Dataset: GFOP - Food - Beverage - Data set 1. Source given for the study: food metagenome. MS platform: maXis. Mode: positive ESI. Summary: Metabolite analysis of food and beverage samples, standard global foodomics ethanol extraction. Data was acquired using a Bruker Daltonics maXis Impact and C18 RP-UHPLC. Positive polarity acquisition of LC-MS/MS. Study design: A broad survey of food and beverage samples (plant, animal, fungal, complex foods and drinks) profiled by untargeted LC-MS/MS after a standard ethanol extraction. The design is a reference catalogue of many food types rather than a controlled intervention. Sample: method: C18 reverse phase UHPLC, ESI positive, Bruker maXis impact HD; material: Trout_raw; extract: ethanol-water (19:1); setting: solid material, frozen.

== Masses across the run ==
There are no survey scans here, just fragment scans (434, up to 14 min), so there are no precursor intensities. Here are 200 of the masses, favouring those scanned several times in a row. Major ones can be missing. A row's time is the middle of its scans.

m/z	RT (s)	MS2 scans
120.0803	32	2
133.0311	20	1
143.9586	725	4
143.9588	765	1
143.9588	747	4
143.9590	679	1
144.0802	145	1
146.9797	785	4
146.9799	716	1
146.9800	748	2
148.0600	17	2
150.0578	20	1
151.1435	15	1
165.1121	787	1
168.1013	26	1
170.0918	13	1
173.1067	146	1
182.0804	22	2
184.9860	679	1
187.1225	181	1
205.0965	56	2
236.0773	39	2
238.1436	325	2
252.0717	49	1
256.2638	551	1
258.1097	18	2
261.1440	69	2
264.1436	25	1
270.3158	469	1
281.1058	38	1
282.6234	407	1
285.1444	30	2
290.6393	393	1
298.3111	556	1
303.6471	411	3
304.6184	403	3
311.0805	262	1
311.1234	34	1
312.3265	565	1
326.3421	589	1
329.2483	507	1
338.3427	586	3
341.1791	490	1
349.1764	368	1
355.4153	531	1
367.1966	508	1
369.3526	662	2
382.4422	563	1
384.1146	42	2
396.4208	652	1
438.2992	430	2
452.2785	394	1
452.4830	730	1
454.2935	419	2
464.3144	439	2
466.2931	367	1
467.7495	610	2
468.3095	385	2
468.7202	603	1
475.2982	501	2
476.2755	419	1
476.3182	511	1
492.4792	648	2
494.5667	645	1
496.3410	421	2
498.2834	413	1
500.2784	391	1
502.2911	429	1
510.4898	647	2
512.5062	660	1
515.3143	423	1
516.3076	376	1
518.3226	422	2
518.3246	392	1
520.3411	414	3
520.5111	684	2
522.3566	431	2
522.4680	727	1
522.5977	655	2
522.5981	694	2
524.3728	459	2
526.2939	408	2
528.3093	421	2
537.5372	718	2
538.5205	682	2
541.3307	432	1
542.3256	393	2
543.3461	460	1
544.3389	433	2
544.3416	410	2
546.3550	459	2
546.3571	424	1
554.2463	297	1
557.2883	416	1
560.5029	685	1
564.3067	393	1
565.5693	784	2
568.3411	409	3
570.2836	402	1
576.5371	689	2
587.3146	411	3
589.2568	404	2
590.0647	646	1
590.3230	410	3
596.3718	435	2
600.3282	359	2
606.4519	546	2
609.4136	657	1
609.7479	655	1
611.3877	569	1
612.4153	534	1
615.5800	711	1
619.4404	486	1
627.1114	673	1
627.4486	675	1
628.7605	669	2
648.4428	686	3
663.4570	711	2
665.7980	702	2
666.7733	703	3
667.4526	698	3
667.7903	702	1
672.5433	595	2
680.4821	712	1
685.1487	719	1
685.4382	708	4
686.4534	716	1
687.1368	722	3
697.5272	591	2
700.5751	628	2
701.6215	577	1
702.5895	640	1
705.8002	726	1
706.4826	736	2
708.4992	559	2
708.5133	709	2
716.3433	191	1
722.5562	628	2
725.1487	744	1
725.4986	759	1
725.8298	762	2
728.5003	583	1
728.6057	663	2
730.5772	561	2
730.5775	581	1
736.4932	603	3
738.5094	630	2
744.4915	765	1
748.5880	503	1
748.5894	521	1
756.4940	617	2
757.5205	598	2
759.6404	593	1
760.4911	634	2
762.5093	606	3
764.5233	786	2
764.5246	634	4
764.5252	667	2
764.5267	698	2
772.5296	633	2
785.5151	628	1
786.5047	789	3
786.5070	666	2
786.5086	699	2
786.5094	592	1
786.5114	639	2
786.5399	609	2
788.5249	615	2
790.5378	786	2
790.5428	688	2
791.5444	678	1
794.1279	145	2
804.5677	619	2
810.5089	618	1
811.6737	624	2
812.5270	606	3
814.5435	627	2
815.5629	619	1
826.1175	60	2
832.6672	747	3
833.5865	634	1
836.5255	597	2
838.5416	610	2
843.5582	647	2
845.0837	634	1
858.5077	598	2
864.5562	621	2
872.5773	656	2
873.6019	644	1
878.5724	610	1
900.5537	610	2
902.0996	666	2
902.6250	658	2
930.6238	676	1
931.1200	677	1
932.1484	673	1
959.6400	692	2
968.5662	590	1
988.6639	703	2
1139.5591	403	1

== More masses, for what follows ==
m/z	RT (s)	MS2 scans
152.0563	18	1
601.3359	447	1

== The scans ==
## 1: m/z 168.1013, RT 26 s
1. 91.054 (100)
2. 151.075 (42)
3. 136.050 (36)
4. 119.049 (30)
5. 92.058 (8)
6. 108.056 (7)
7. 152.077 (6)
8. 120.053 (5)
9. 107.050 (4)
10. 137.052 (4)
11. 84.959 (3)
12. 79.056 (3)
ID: [M+H]+, C9H13NO2, COc1cc(CCN)ccc1O, 3-methoxytyramine [level 2].
Fragment ions: 91.054 = C7H7+ benzyl/tropylium; 107.050 = C7H7O+ hydroxybenzyl; 119.049 = C8H7O+; 151.075 = C9H11O2+

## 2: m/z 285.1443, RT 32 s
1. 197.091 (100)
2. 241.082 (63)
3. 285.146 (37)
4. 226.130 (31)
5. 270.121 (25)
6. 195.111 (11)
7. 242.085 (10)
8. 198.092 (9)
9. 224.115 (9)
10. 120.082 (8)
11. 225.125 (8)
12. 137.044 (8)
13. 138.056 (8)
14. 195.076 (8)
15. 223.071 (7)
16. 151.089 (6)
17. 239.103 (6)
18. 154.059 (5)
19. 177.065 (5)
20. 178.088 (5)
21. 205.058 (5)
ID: [M+H]+ of C13H20N2O5. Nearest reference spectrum Palythene, CC=CNC1=C(OC)C(=NCC(=O)O)CC(O)(CO)C1; the fit is partial, so an isomer is as likely. Ambiguous: CCC=NC1=C(OC)C(=NCC(=O)O)CC(O)(CO)C1 fits too.
Fragment ions: 138.056 = C7H8NO2+; 197.091 = C9H13N2O3+; 239.103 = C11H15N2O4+; 241.082 = C10H13N2O5+; 285.146 = C13H21N2O5+ precursor

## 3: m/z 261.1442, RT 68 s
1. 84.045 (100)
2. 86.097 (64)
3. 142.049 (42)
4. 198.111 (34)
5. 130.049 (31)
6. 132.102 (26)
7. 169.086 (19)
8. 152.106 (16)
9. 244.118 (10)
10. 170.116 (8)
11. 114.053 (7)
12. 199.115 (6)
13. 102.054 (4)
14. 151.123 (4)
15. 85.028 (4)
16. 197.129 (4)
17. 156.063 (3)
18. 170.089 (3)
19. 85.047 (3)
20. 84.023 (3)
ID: gamma-Glutamylleucine, CC(C)CC(NC(=O)CCC(N)C(=O)O)C(=O)O or a close isomer (C11H20N2O5, [M+H]+).
Possible structures for C11H20N2O5 [M+H]+ (probability): gamma-Glutamylleucine, CC(C)CC(NC(=O)CCC(N)C(=O)O)C(=O)O 48%; gamma-Glu-Ile, CCC(C)C(NC(=O)CCC(N)C(=O)O)C(=O)O 5%; CC(C)CC(NC(CCC(N)=O)C(=O)O)C(=O)O 4%; Glu-Leu, CC(C)CC(NC(=O)C(N)CCC(=O)O)C(=O)O 3%; none of these 40%
Fragment ions: 84.045 = C4H6NO+; 86.097 = C5H12N+; 102.054 = C4H8NO2+; 114.053 = C5H8NO2+; 130.049 = C5H8NO3+; 132.102 = C6H14NO2+; 142.049 = C6H8NO3+; 152.106 = C9H14NO+; 169.086 = C9H13O3+; 170.116 = C9H16NO2+; 198.111 = C10H16NO3+; 244.118 = C11H18NO5+

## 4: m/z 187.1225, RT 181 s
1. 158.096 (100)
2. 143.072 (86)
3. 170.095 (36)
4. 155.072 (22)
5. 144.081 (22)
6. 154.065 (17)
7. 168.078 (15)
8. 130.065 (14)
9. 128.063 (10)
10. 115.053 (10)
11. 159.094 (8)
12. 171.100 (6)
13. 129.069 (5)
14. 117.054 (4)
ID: Tentatively Tetrahydroharman, CC1NCCc2c1[nH]c1ccccc21 (C12H14N2, [M+H]+).
Possible structures for C12H14N2 [M+H]+ (probability): Tetrahydroharman, CC1NCCc2c1[nH]c1ccccc21 63%; 1-methyl-2,3,4,5-tetrahydro-1H-pyrido[4,3-b]indole, CC1NCCc2[nH]c3ccccc3c21 6%; none of these 31%
Fragment ions: 115.053 = C9H7+; 129.069 = C10H9+; 130.065 = C9H8N+; 144.081 = C10H10N+; 158.096 = C11H12N+; 170.095 = C12H12N+

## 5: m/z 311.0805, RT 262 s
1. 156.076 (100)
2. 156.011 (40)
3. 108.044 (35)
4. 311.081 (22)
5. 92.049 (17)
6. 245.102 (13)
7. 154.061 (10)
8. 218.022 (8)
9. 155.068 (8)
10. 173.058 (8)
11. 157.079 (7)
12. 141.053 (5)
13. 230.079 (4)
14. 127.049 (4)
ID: [M+H]+ of C12H14N4O4S, probably Sulfadimethoxine, COc1cc(NS(=O)(=O)c2ccc(N)cc2)nc(OC)n1.
Possible structures for C12H14N4O4S [M+H]+ (probability): Sulfadimethoxine, COc1cc(NS(=O)(=O)c2ccc(N)cc2)nc(OC)n1 79%; sulphamoprine, COc1cc(OC)nc(NS(=O)(=O)c2ccc(N)cc2)n1 9%; Sulfadoxine, COc1ncnc(NS(=O)(=O)c2ccc(N)cc2)c1OC 5%; none of these 7%
Fragment ions: 92.049 = C6H6N+ (*c1ccc(N)cc1); 108.044 = C6H6NO+; 154.061 = C6H8N3O2+ (*Nc1cc(OC)nc(OC)n1); 156.011 = C6H6NO2S+ (*S(=O)(=O)c1ccc(N)cc1); 156.076 = C6H10N3O2+ (*Nc1cc(OC)nc(OC)n1); 218.022 = C6H8N3O4S+ (*S(=O)(=O)Nc1cc(OC)nc(OC)n1); 245.102 = C12H13N4O2+; 311.081 = C12H15N4O4S+ precursor

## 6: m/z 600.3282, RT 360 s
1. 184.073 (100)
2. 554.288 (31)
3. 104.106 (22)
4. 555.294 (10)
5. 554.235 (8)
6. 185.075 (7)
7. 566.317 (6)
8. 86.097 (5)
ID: Likely the lipid PC 22:5;O (C30H50NO9P, [M+H]+).
Fragment ions: 86.097 = C5H12N+; 104.106 = C5H14NO+; 554.288 = C28H45NO8P+

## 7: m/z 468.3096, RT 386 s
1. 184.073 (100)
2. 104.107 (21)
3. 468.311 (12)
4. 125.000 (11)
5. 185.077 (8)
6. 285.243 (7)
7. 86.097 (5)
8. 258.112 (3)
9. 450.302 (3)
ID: [M+H]+ of LPC 14:0, C22H46NO7P (rule-based lipid annotation). Branching and the place of the chain on the backbone are not determined.
Fragment ions: 86.097 = C5H12N+; 104.107 = C5H14NO+; 125.000 = C2H6O4P+; 285.243 = C17H33O3+; 468.311 = C22H47NO7P+ precursor

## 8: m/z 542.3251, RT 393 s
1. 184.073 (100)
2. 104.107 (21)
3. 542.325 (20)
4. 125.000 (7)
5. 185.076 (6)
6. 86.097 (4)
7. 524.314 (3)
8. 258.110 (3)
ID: Fragments are those of a lysophosphatidylcholine. Mass fits LPC 20:5, C28H48NO7P, as [M+H]+.
Fragment ions: 86.097 = C5H12N+; 104.107 = C5H14NO+; 125.000 = C2H6O4P+; 542.325 = C28H49NO7P+ precursor

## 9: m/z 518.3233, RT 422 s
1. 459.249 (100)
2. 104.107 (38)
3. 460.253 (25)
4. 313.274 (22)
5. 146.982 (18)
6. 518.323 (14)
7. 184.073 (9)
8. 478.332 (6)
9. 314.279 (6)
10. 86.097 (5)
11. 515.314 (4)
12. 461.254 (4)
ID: [M+Na]+ of C24H50NO7P. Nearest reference: LPC 16:0; the fit is partial. The spectrum gives chain length, not branching or attachment site.
Fragment ions: 86.097 = C5H12N+; 104.107 = C5H14NO+; 146.982 = C2H5NaO4P+; 313.274 = C19H37O3+; 459.249 = C21H41NaO7P+; 518.323 = C24H50NNaO7P+ precursor

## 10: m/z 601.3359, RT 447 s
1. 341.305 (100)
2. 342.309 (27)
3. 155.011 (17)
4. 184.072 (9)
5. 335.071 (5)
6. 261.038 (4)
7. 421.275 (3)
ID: Likely the lipid LPI 18:0 (C27H53O12P, [M+H]+).
Fragment ions: 155.011 = C3H8O5P+; 335.071 = C9H20O11P+; 341.305 = C21H41O3+

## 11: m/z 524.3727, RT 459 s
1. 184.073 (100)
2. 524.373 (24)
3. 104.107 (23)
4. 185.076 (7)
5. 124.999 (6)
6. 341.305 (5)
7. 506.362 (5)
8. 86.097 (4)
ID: LPC 18:0, C26H54NO7P, [M+H]+; lysophosphatidylcholine by its class-specific fragments. The spectrum gives chain length, not branching or attachment site.
Fragment ions: 104.107 = C5H14NO+; 124.999 = C2H6O4P+; 341.305 = C21H41O3+; 506.362 = C26H53NO6P+; 524.373 = C26H55NO7P+ precursor

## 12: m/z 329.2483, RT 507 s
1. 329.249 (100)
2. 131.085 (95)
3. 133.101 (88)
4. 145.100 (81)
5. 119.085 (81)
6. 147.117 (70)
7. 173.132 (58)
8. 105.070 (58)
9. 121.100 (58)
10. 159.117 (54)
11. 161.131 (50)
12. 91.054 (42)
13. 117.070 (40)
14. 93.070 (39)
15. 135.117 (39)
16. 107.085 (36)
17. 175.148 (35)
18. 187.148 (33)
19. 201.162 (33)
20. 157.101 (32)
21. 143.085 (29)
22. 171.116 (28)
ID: FA 22:6, C22H32O2, [M+H]+ (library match). Double-bond position and branching are not determined.
Fragment ions: 91.054 = C7H7+; 93.070 = C7H9+; 105.070 = C8H9+; 107.085 = C8H11+; 117.070 = C9H9+; 119.085 = C9H11+; 121.100 = C9H13+; 131.085 = C10H11+; 133.101 = C10H13+; 135.117 = C10H15+; 143.085 = C11H11+; 145.100 = C11H13+; 147.117 = C11H15+; 157.101 = C12H13+; 159.117 = C12H15+; 161.131 = C12H17+; 171.116 = C13H15+; 173.132 = C13H17+; 175.148 = C13H19+; 187.148 = C14H19+; 201.162 = C15H21+; 329.249 = C22H33O2+ precursor

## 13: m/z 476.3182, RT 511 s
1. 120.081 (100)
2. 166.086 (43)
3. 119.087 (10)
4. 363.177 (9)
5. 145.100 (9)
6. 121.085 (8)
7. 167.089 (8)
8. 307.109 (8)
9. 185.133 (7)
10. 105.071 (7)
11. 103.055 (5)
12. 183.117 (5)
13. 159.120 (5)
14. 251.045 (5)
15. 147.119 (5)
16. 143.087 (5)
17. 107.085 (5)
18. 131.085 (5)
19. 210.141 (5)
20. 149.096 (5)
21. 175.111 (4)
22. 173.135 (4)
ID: Tentative: FA 22:6 amide of phenylalanine (C31H41NO3, [M+H]+).
Fragment ions: 103.055 = C8H7+; 105.071 = C8H9+; 107.085 = C8H11+; 119.087 = C9H11+; 120.081 = C8H10N+; 131.085 = C10H11+; 145.100 = C11H13+; 149.096 = C10H13O+; 166.086 = C9H12NO2+; 183.117 = C14H15+; 185.133 = C14H17+

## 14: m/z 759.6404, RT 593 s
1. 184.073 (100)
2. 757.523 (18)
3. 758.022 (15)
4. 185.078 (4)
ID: [M+H]+ of SM 38:1;O2, C43H87N2O6P (rule-based lipid annotation).

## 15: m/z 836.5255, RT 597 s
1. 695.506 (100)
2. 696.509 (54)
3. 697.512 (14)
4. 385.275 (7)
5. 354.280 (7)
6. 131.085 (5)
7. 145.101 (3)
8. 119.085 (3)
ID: [M+H]+ of PE 44:12, C49H74NO8P (rule-based lipid annotation).
Fragment ions: 131.085 = C10H11+; 354.280 = C24H36NO+; 385.275 = C25H37O3+; 695.506 = C47H67O4+; 696.509 = C43H71NO4P+

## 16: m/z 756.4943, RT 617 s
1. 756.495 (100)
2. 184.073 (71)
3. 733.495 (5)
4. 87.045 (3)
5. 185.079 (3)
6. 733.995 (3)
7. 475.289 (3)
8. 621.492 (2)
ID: Likely the lipid PC 36:8 (C44H72NO8P, [M+H-H2O]+). A better scan would help confirm this.
Fragment ions: 87.045 = C4H7O2+; 756.495 = C44H71NO7P+ precursor

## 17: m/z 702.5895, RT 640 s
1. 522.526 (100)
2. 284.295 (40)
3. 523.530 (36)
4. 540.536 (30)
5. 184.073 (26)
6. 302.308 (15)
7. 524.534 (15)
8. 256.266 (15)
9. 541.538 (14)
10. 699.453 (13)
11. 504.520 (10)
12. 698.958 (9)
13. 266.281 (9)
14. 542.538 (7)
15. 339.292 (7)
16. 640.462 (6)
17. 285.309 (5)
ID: C40H79NO8, [M+H]+: HexCer 34:0;O2 or an isomer (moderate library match). Only the total of carbons and double bonds is known.
Fragment ions: 284.295 = C18H38NO+; 522.526 = C34H68NO2+

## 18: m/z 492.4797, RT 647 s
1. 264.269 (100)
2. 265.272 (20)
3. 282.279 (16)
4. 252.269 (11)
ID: ceramide; Cer 18:1;O2/14:0; C32H63NO3; [M+H-H2O]+. Double-bond positions are not determined.
Fragment ions: 252.269 = C17H34N+; 264.269 = C18H34N+; 282.279 = C18H36NO+

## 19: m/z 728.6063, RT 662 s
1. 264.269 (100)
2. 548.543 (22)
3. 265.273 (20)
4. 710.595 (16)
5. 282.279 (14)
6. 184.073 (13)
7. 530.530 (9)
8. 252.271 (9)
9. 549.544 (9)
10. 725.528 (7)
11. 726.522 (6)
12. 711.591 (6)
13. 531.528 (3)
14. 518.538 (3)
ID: [M+H]+ of HexCer 18:1;O2/18:0, C42H81NO8 (rule-based lipid annotation). Double-bond positions are not determined.
Fragment ions: 264.269 = C18H34N+; 282.279 = C18H36NO+; 530.530 = C36H68NO+; 548.543 = C36H70NO2+; 710.595 = C42H80NO7+

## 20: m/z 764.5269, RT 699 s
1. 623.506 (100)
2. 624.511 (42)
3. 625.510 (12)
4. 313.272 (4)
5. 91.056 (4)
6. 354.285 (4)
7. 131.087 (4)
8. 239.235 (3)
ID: PE 38:6, C43H74NO8P, [M+H]+; phosphatidylethanolamine by its class-specific fragments.
Fragment ions: 313.272 = C19H37O3+; 623.506 = C41H67O4+

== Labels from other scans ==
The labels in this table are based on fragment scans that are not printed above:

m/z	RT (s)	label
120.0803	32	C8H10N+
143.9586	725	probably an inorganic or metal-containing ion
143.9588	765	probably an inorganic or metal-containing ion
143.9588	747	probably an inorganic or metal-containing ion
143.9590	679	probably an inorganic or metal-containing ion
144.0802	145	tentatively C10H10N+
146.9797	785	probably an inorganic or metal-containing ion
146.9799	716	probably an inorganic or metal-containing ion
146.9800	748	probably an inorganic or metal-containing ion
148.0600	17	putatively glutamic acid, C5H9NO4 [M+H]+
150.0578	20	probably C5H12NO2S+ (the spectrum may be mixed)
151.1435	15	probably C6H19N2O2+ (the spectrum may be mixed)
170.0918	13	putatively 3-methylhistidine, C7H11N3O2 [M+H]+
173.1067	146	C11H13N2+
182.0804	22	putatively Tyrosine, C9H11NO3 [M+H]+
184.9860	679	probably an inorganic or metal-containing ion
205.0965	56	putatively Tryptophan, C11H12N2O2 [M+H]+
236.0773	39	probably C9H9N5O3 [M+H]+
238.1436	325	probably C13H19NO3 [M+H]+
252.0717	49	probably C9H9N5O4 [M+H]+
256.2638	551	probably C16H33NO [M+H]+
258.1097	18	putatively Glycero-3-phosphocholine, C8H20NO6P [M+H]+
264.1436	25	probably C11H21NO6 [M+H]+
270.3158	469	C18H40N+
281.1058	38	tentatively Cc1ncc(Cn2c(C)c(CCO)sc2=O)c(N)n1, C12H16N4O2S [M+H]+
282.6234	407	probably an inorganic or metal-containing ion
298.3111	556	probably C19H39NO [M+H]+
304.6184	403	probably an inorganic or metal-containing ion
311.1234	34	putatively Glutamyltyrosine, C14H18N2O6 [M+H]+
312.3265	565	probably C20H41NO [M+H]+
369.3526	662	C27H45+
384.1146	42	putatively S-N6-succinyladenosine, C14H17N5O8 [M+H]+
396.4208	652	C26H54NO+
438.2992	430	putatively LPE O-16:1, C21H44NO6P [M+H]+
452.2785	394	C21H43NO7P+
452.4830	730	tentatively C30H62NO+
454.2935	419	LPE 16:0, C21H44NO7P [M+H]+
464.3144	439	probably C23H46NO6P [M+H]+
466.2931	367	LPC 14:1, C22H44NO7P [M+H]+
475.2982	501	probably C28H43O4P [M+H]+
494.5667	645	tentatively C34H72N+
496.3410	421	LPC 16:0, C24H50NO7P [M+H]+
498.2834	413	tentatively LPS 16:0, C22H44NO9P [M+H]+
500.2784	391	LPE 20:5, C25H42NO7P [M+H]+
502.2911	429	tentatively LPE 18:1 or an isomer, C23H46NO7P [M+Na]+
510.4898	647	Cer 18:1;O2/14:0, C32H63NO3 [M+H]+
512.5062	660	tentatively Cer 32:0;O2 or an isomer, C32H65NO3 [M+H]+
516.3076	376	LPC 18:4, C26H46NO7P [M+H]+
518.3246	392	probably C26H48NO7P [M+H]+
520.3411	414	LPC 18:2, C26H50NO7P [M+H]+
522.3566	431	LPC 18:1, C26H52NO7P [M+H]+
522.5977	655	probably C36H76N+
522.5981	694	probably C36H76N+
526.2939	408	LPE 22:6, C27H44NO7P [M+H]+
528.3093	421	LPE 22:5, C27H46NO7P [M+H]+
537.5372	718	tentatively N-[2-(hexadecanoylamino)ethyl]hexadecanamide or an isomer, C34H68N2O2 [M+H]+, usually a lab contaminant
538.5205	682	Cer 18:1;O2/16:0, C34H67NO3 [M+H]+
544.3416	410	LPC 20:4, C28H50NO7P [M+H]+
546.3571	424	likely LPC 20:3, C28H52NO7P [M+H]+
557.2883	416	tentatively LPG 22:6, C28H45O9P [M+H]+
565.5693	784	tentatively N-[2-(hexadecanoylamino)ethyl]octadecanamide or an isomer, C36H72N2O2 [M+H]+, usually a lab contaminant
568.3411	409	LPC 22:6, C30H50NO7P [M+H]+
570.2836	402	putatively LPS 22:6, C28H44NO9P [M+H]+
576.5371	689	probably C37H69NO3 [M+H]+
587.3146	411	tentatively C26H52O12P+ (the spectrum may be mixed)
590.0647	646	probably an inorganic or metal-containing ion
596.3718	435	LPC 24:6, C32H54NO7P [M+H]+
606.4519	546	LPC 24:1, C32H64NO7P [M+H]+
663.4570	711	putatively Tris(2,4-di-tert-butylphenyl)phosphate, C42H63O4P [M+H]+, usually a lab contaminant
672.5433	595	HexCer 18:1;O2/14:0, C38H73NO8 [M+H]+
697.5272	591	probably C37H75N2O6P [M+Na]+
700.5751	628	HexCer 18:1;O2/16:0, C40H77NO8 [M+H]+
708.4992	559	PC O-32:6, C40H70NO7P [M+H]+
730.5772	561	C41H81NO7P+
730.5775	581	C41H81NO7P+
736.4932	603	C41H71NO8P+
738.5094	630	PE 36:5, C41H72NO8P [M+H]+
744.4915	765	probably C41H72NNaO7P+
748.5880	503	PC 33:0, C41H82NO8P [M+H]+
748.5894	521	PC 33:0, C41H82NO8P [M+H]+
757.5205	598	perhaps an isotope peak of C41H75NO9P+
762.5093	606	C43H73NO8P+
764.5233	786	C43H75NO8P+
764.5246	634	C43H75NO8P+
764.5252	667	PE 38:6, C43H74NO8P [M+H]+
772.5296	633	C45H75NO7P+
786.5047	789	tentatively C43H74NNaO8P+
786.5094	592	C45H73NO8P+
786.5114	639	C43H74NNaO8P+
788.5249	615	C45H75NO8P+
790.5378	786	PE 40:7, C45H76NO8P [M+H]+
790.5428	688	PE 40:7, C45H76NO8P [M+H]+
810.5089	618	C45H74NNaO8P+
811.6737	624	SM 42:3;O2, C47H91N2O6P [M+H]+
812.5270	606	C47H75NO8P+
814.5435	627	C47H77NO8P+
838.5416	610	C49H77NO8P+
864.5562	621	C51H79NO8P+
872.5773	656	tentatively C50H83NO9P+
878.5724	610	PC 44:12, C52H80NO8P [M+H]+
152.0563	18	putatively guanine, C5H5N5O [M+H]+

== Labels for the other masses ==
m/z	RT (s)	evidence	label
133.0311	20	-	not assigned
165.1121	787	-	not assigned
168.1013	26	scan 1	putatively 3-methoxytyramine, C9H13NO2 [M+H]+
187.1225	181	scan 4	tentatively Tetrahydroharman, C12H14N2 [M+H]+
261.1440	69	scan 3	gamma-Glutamylleucine or an isomer, C11H20N2O5 [M+H]+
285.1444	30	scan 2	tentatively Palythene or an isomer, C13H20N2O5 [M+H]+
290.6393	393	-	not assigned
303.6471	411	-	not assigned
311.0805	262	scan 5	likely Sulfadimethoxine, C12H14N4O4S [M+H]+, often an added standard
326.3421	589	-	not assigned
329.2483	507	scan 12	putatively FA 22:6, C22H32O2 [M+H]+
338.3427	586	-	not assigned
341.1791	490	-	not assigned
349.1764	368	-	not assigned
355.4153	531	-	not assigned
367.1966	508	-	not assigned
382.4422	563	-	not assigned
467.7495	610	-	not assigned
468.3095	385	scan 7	LPC 14:0, C22H46NO7P [M+H]+
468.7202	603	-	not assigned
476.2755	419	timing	probably [M+Na]+ of the molecule that gives 454.2935 (LPE 16:0)
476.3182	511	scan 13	tentatively FA 22:6 amide of phenylalanine or an isomer, C31H41NO3 [M+H]+
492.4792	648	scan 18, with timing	probably [M+H-H2O]+ of the molecule that gives 510.4898 (Cer 18:1;O2/14:0)
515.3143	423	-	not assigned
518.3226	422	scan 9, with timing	probably [M+Na]+ of the molecule that gives 496.3410 (LPC 16:0)
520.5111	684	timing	probably [M+H-H2O]+ of the molecule that gives 538.5205 (Cer 18:1;O2/16:0)
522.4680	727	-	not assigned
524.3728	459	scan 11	LPC 18:0, C26H54NO7P [M+H]+
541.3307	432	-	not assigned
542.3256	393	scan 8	LPC 20:5, C28H48NO7P [M+H]+
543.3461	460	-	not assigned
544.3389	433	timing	probably [M+Na]+ of the molecule that gives 522.3566 (LPC 18:1)
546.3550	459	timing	probably [M+Na]+ of the molecule that gives 524.3728 (LPC 18:0)
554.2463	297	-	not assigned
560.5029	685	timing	probably [M+Na]+ of the molecule that gives 538.5205 (Cer 18:1;O2/16:0)
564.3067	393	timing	probably [M+Na]+ of the molecule that gives 542.3256 (LPC 20:5)
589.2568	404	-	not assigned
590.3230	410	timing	probably [M+Na]+ of the molecule that gives 568.3411 (LPC 22:6)
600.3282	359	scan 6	likely PC 22:5;O, C30H50NO9P [M+H]+
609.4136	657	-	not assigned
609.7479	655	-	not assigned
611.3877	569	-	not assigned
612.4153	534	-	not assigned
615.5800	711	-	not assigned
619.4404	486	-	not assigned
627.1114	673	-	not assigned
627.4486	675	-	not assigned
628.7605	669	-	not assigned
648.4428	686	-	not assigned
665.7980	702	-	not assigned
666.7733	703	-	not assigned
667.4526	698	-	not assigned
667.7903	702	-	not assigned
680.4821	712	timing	probably [M+NH4]+ of the molecule that gives 663.4570 (putatively Tris(2,4-di-tert-butylphenyl)phosphate), usually a lab contaminant
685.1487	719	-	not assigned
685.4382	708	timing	probably [M+Na]+ of the molecule that gives 663.4570 (putatively Tris(2,4-di-tert-butylphenyl)phosphate), usually a lab contaminant
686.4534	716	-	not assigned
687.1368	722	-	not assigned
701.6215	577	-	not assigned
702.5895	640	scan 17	tentatively HexCer 34:0;O2 or an isomer, C40H79NO8 [M+H]+
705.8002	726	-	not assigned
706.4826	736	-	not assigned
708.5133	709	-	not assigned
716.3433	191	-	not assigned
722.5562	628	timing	probably [M+Na]+ of the molecule that gives 700.5751 (HexCer 18:1;O2/16:0)
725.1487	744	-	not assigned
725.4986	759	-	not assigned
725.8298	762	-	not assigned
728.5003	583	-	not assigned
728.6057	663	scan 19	HexCer 18:1;O2/18:0, C42H81NO8 [M+H]+
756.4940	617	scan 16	likely PC 36:8, C44H72NO8P [M+H-H2O]+
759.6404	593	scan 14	SM 38:1;O2, C43H87N2O6P [M+H]+
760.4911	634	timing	probably [M+Na]+ of the molecule that gives 738.5094 (PE 36:5)
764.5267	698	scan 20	PE 38:6, C43H74NO8P [M+H]+
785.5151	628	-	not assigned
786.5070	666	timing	probably [M+Na]+ of the molecule that gives 764.5252 (PE 38:6)
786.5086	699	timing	probably [M+Na]+ of the molecule that gives 764.5267 (PE 38:6)
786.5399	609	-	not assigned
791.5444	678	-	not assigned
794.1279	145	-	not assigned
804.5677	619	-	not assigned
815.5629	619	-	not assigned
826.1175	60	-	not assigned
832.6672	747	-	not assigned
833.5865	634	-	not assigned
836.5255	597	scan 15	PE 44:12, C49H74NO8P [M+H]+
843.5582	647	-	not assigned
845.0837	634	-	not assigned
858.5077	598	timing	probably [M+Na]+ of the molecule that gives 836.5255 (PE 44:12)
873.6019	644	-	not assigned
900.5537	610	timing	probably [M+Na]+ of the molecule that gives 878.5724 (PC 44:12)
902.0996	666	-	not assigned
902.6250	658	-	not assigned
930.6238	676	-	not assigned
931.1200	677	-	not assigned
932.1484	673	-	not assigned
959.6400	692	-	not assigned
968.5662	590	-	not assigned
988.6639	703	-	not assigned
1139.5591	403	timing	probably [2M+H]+ of the molecule that gives 570.2836 (putatively LPS 22:6)
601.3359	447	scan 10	likely LPI 18:0, C27H53O12P [M+H]+

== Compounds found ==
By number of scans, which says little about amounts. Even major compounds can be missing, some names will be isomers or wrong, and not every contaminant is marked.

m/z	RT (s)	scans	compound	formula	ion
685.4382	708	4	putatively Tris(2,4-di-tert-butylphenyl)phosphate, usually a lab contaminant	C42H63O4P	probably [M+Na]+
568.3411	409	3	LPC 22:6	C30H50NO7P	[M+H]+
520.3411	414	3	LPC 18:2	C26H50NO7P	[M+H]+
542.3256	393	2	LPC 20:5	C28H48NO7P	[M+H]+
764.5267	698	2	PE 38:6	C43H74NO8P	[M+H]+
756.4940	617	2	likely PC 36:8	C44H72NO8P	[M+H-H2O]+
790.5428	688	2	PE 40:7	C45H76NO8P	[M+H]+
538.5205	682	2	Cer 18:1;O2/16:0	C34H67NO3	[M+H]+
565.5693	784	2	tentatively N-[2-(hexadecanoylamino)ethyl]octadecanamide or an isomer, usually a lab contaminant	C36H72N2O2	[M+H]+
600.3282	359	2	likely PC 22:5;O	C30H50NO9P	[M+H]+
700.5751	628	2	HexCer 18:1;O2/16:0	C40H77NO8	[M+H]+
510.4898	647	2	Cer 18:1;O2/14:0	C32H63NO3	[M+H]+
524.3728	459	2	LPC 18:0	C26H54NO7P	[M+H]+
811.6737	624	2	SM 42:3;O2	C47H91N2O6P	[M+H]+
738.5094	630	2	PE 36:5	C41H72NO8P	[M+H]+
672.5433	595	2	HexCer 18:1;O2/14:0	C38H73NO8	[M+H]+
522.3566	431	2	LPC 18:1	C26H52NO7P	[M+H]+
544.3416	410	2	LPC 20:4	C28H50NO7P	[M+H]+
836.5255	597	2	PE 44:12	C49H74NO8P	[M+H]+
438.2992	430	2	putatively LPE O-16:1	C21H44NO6P	[M+H]+
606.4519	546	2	LPC 24:1	C32H64NO7P	[M+H]+
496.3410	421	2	LPC 16:0	C24H50NO7P	[M+H]+
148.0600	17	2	putatively glutamic acid	C5H9NO4	[M+H]+
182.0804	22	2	putatively Tyrosine	C9H11NO3	[M+H]+
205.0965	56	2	putatively Tryptophan	C11H12N2O2	[M+H]+
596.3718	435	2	LPC 24:6	C32H54NO7P	[M+H]+
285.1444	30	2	tentatively Palythene or an isomer	C13H20N2O5	[M+H]+
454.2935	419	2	LPE 16:0	C21H44NO7P	[M+H]+
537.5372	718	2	tentatively N-[2-(hexadecanoylamino)ethyl]hexadecanamide or an isomer, usually a lab contaminant	C34H68N2O2	[M+H]+
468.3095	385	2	LPC 14:0	C22H46NO7P	[M+H]+
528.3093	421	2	LPE 22:5	C27H46NO7P	[M+H]+
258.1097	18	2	putatively Glycero-3-phosphocholine	C8H20NO6P	[M+H]+
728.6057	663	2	HexCer 18:1;O2/18:0	C42H81NO8	[M+H]+
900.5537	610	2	PC 44:12	C52H80NO8P	probably [M+Na]+
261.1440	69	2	gamma-Glutamylleucine or an isomer	C11H20N2O5	[M+H]+
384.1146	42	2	putatively S-N6-succinyladenosine	C14H17N5O8	[M+H]+
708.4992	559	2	PC O-32:6	C40H70NO7P	[M+H]+
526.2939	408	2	LPE 22:6	C27H44NO7P	[M+H]+
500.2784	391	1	LPE 20:5	C25H42NO7P	[M+H]+
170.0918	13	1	putatively 3-methylhistidine	C7H11N3O2	[M+H]+
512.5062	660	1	tentatively Cer 32:0;O2 or an isomer	C32H65NO3	[M+H]+
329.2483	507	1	putatively FA 22:6	C22H32O2	[M+H]+
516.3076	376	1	LPC 18:4	C26H46NO7P	[M+H]+
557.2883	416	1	tentatively LPG 22:6	C28H45O9P	[M+H]+
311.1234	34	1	putatively Glutamyltyrosine	C14H18N2O6	[M+H]+
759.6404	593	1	SM 38:1;O2	C43H87N2O6P	[M+H]+
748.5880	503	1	PC 33:0	C41H82NO8P	[M+H]+
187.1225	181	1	tentatively Tetrahydroharman	C12H14N2	[M+H]+
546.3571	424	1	likely LPC 20:3	C28H52NO7P	[M+H]+
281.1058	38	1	tentatively Cc1ncc(Cn2c(C)c(CCO)sc2=O)c(N)n1	C12H16N4O2S	[M+H]+
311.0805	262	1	likely Sulfadimethoxine, often an added standard	C12H14N4O4S	[M+H]+
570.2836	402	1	putatively LPS 22:6	C28H44NO9P	[M+H]+
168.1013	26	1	putatively 3-methoxytyramine	C9H13NO2	[M+H]+
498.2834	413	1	tentatively LPS 16:0	C22H44NO9P	[M+H]+
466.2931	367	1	LPC 14:1	C22H44NO7P	[M+H]+
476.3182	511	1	tentatively FA 22:6 amide of phenylalanine or an isomer	C31H41NO3	[M+H]+
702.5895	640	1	tentatively HexCer 34:0;O2 or an isomer	C40H79NO8	[M+H]+
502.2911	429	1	tentatively LPE 18:1 or an isomer	C23H46NO7P	[M+Na]+
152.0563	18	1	putatively guanine	C5H5N5O	[M+H]+
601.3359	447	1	likely LPI 18:0	C27H53O12P	[M+H]+